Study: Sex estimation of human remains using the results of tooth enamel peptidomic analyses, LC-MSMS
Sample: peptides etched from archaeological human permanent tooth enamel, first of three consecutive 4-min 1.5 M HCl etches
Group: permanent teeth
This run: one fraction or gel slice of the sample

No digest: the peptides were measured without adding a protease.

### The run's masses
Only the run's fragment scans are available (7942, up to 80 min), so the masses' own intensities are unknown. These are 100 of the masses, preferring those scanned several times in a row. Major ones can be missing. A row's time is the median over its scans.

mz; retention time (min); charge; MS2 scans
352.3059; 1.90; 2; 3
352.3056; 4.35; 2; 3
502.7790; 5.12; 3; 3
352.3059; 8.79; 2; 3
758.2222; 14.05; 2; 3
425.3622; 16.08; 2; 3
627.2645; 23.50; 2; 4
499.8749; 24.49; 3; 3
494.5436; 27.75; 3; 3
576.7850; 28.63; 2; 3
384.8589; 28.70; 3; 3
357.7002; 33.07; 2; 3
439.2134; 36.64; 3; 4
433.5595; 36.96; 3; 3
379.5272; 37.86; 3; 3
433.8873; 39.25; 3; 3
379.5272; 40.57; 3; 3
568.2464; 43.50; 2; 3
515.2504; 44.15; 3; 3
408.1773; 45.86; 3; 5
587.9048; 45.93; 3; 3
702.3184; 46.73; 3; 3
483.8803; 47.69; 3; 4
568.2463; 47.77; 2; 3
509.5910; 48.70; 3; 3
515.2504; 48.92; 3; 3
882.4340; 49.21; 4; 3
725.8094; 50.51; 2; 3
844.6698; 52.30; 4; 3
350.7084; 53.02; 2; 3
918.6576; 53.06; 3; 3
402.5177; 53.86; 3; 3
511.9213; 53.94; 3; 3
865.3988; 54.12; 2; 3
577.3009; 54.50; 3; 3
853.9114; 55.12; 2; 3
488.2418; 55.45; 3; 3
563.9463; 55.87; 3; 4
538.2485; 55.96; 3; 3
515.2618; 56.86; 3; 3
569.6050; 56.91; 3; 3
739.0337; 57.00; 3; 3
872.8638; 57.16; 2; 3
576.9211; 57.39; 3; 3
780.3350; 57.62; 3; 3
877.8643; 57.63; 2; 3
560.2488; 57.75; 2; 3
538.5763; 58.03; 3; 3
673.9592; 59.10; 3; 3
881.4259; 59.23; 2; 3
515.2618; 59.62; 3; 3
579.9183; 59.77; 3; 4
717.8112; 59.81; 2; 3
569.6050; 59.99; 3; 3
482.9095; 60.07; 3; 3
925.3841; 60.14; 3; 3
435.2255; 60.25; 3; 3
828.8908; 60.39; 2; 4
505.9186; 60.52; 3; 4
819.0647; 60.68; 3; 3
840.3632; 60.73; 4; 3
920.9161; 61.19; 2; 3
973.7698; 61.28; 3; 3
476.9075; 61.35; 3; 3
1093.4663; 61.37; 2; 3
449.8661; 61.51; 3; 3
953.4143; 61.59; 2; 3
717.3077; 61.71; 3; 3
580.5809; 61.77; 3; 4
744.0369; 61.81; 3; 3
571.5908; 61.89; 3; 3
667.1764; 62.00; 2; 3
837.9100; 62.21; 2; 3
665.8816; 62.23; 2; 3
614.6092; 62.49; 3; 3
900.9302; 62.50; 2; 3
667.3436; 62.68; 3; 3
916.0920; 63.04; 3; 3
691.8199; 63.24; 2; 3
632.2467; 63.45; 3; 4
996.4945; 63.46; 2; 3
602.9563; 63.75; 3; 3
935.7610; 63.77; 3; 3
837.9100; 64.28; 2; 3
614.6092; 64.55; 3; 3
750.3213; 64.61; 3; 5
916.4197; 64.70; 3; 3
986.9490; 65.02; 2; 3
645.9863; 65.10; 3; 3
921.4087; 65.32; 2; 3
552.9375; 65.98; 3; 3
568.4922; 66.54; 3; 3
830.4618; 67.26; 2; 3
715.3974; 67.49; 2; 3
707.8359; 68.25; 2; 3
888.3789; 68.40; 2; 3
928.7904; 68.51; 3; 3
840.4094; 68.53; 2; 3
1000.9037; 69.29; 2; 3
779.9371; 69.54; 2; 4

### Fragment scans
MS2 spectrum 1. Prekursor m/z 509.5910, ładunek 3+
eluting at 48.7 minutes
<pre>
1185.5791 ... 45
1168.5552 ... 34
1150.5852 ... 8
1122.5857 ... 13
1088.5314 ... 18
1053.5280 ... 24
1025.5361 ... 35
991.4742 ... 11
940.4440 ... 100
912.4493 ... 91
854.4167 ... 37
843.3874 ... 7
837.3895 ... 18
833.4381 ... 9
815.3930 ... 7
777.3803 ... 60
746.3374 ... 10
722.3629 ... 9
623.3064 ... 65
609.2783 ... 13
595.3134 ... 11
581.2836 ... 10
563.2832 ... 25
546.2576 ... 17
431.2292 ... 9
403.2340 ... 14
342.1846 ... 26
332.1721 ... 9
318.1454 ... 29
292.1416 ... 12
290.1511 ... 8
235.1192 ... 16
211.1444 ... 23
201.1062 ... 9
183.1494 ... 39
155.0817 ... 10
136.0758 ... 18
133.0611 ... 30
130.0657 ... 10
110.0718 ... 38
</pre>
ID: MPLPPHPGHPGYIN 90%
Fragment ions: y1 = 133.0611, y5 = 563.2832, y8 = 854.4167, y9 = 991.4742, y10 = 1088.5314, y11 = 1185.5791, b3 = 342.1846, y5-NH3 = 546.2576, y8-NH3 = 837.3895, y11-NH3 = 1168.5552, a2 = 201.1062, int(HPG) = 292.1416, int(PGY) = 318.1454, int(PPH) = 332.1721, int(PGYI) = 431.2292, int(PGHPGY) = 609.2783, int(PPHPGH) = 623.3064, immonium H = 110.0718, immonium Y = 136.0758

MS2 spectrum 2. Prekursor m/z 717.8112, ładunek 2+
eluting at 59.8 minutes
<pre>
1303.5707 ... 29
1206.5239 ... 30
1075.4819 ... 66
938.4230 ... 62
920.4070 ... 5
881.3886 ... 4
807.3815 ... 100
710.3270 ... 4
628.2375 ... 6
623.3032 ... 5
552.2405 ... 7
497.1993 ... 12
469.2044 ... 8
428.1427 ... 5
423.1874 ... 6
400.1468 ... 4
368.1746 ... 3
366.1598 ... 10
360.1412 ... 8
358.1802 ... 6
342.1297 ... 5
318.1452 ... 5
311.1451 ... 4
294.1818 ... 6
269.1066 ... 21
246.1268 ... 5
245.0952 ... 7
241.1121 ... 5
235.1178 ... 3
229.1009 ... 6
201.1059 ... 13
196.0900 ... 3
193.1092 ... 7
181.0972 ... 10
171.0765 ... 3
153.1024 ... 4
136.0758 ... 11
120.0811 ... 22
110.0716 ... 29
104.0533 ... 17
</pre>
ID: MPMHMPRM[Oxidation]PGFS 70%; MPMHMPRMP[Oxidation]GFS 25%
Fragment ions (first sequence): y6 = 710.3270, y7 = 807.3815, y8 = 938.4230, y9 = 1075.4819, y10 = 1206.5239, y11 = 1303.5707, b2 = 229.1009, b3 = 360.1412, b4 = 497.1993, b5 = 628.2375, b7 = 881.3886, y8-H2O = 920.4070, b3-H2O = 342.1297, a2 = 201.1059, a4 = 469.2044, int(MH-CO) = 241.1121, int(M[Oxidation]P) = 245.0952, int(MH) = 269.1066, int(PMH) = 366.1598, int(MHM) = 400.1468, immonium M = 104.0533, immonium H = 110.0716, immonium F = 120.0811

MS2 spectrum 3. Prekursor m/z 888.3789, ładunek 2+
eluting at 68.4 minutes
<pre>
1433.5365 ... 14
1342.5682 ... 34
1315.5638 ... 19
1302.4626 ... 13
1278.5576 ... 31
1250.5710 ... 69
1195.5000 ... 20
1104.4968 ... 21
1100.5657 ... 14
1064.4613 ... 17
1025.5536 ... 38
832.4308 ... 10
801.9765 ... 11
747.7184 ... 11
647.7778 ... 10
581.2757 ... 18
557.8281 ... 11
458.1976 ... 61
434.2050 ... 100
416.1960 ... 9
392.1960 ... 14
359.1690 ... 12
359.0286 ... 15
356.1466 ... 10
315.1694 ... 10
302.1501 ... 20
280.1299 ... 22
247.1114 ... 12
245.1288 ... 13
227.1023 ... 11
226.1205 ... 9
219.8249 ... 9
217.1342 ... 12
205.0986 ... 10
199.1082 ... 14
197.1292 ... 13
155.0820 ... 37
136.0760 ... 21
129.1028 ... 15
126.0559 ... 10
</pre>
ID: GREDPM[Oxidation]AYGAMFPGFGG 85%
Fragment ions: y3 = 280.1299, y5 = 434.2050, y6 = 581.2757, b4 = 458.1976, b10 = 1064.4613, b11 = 1195.5000, b12 = 1342.5682, b12-CH4SO = 1278.5576, int(FPG) = 302.1501, immonium Y = 136.0760

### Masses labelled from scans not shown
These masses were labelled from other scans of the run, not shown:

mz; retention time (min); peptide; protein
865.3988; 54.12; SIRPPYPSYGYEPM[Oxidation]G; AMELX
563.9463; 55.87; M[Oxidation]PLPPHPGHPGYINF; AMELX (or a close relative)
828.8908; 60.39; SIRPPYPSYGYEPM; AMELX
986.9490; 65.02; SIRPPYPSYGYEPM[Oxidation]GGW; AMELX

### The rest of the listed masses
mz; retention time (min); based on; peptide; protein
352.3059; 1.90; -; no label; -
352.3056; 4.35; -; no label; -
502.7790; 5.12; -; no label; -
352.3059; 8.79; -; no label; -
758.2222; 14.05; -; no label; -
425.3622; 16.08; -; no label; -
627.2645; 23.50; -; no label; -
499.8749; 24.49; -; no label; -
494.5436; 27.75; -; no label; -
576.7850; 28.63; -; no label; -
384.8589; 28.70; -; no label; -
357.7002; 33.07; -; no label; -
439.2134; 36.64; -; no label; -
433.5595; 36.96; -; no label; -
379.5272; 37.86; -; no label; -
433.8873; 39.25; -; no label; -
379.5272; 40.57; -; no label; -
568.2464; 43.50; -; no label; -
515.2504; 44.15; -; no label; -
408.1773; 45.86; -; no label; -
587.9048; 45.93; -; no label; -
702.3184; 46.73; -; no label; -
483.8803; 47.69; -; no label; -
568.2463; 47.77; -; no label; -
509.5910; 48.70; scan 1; MPLPPHPGHPGYIN; AMELX (or a close relative)
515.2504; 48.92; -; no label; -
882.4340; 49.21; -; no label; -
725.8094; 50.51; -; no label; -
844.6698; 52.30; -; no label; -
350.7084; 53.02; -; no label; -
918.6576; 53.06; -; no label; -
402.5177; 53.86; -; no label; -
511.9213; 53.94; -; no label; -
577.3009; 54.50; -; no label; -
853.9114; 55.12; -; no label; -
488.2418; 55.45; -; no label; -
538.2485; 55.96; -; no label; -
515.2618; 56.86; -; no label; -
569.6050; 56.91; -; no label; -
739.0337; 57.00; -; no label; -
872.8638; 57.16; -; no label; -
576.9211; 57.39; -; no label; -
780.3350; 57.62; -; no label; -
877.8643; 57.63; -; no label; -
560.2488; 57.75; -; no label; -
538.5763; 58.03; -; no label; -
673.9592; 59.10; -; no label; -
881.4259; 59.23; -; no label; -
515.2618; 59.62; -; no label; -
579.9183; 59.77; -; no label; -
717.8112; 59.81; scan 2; MPMHMPRM[Oxidation]PGFS (site uncertain); ENAM
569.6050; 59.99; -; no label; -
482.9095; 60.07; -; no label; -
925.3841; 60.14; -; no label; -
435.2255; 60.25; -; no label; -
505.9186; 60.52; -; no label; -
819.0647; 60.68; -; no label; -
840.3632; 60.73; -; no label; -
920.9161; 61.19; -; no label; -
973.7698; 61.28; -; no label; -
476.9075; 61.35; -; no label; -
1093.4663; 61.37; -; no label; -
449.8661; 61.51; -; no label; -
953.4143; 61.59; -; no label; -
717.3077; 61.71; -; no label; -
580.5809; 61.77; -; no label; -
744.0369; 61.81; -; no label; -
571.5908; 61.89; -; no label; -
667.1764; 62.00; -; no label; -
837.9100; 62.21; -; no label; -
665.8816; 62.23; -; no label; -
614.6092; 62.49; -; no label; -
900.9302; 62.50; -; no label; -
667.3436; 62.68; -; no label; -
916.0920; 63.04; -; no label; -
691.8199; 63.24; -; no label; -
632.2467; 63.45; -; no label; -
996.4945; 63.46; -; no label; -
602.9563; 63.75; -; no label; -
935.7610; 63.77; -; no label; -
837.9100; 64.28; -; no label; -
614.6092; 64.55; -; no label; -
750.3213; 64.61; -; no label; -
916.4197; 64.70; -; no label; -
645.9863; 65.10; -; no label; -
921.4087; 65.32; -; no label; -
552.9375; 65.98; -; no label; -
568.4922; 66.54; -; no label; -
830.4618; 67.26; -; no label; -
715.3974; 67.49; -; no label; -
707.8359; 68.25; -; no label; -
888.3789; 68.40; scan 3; GREDPM[Oxidation]AYGAMFPGFGG; AMBN
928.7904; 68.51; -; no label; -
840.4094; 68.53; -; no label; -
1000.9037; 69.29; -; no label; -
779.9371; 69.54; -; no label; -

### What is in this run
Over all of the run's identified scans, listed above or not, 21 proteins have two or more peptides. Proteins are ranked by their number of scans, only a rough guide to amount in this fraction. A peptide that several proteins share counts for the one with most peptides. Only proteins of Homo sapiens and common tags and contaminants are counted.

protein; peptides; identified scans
Amelogenin, X isoform (AMELX, Q99217); 42; 108
Enamelin (ENAM, Q9NRM1); 18; 36
Ameloblastin (AMBN, Q9NP70); 16; 22
Fibrinogen alpha chain (FGA, P02671); 9; 11
Lysozyme C (LYZ, P00698, Gallus gallus), a common contaminant; 6; 10
Fibrinogen beta chain (FGB, P02675); 6; 9
Fibrinogen gamma chain (FGG, P02679); 3; 5
Collagen alpha-2(I) chain (COL1A2, P08123); 3; 5
Keratin, type I cytoskeletal 9 (KRT9, P35527), a common contaminant; 4; 4
Amelogenin, Y isoform (AMELY, Q99218); 3; 4
Antithrombin-III (SERPINC1, P01008); 3; 4
Alpha-1-antitrypsin (SERPINA1, P01009); 3; 4
Heat shock 70 kDa protein 1A (HSPA1A, P0DMV8); 3; 3
Keratin, type II cytoskeletal 1 (KRT1, P04264), a common contaminant; 3; 3
Elongation factor 1-alpha 1 (EEF1A1, P68104) (or a close relative); 2; 3
Cytochrome c (CYCS, P62894, Bos taurus), a common contaminant; 2; 3
Immunoglobulin heavy constant mu (IGHM, P01871) (or a close relative); 2; 2
Apolipoprotein E (APOE, P02649); 2; 2
Complement C4-A (C4A, P0C0L4) (or a close relative); 2; 2
Albumin (ALB, P02768); 2; 2
Apolipoprotein A-I (APOA1, P02647); 2; 2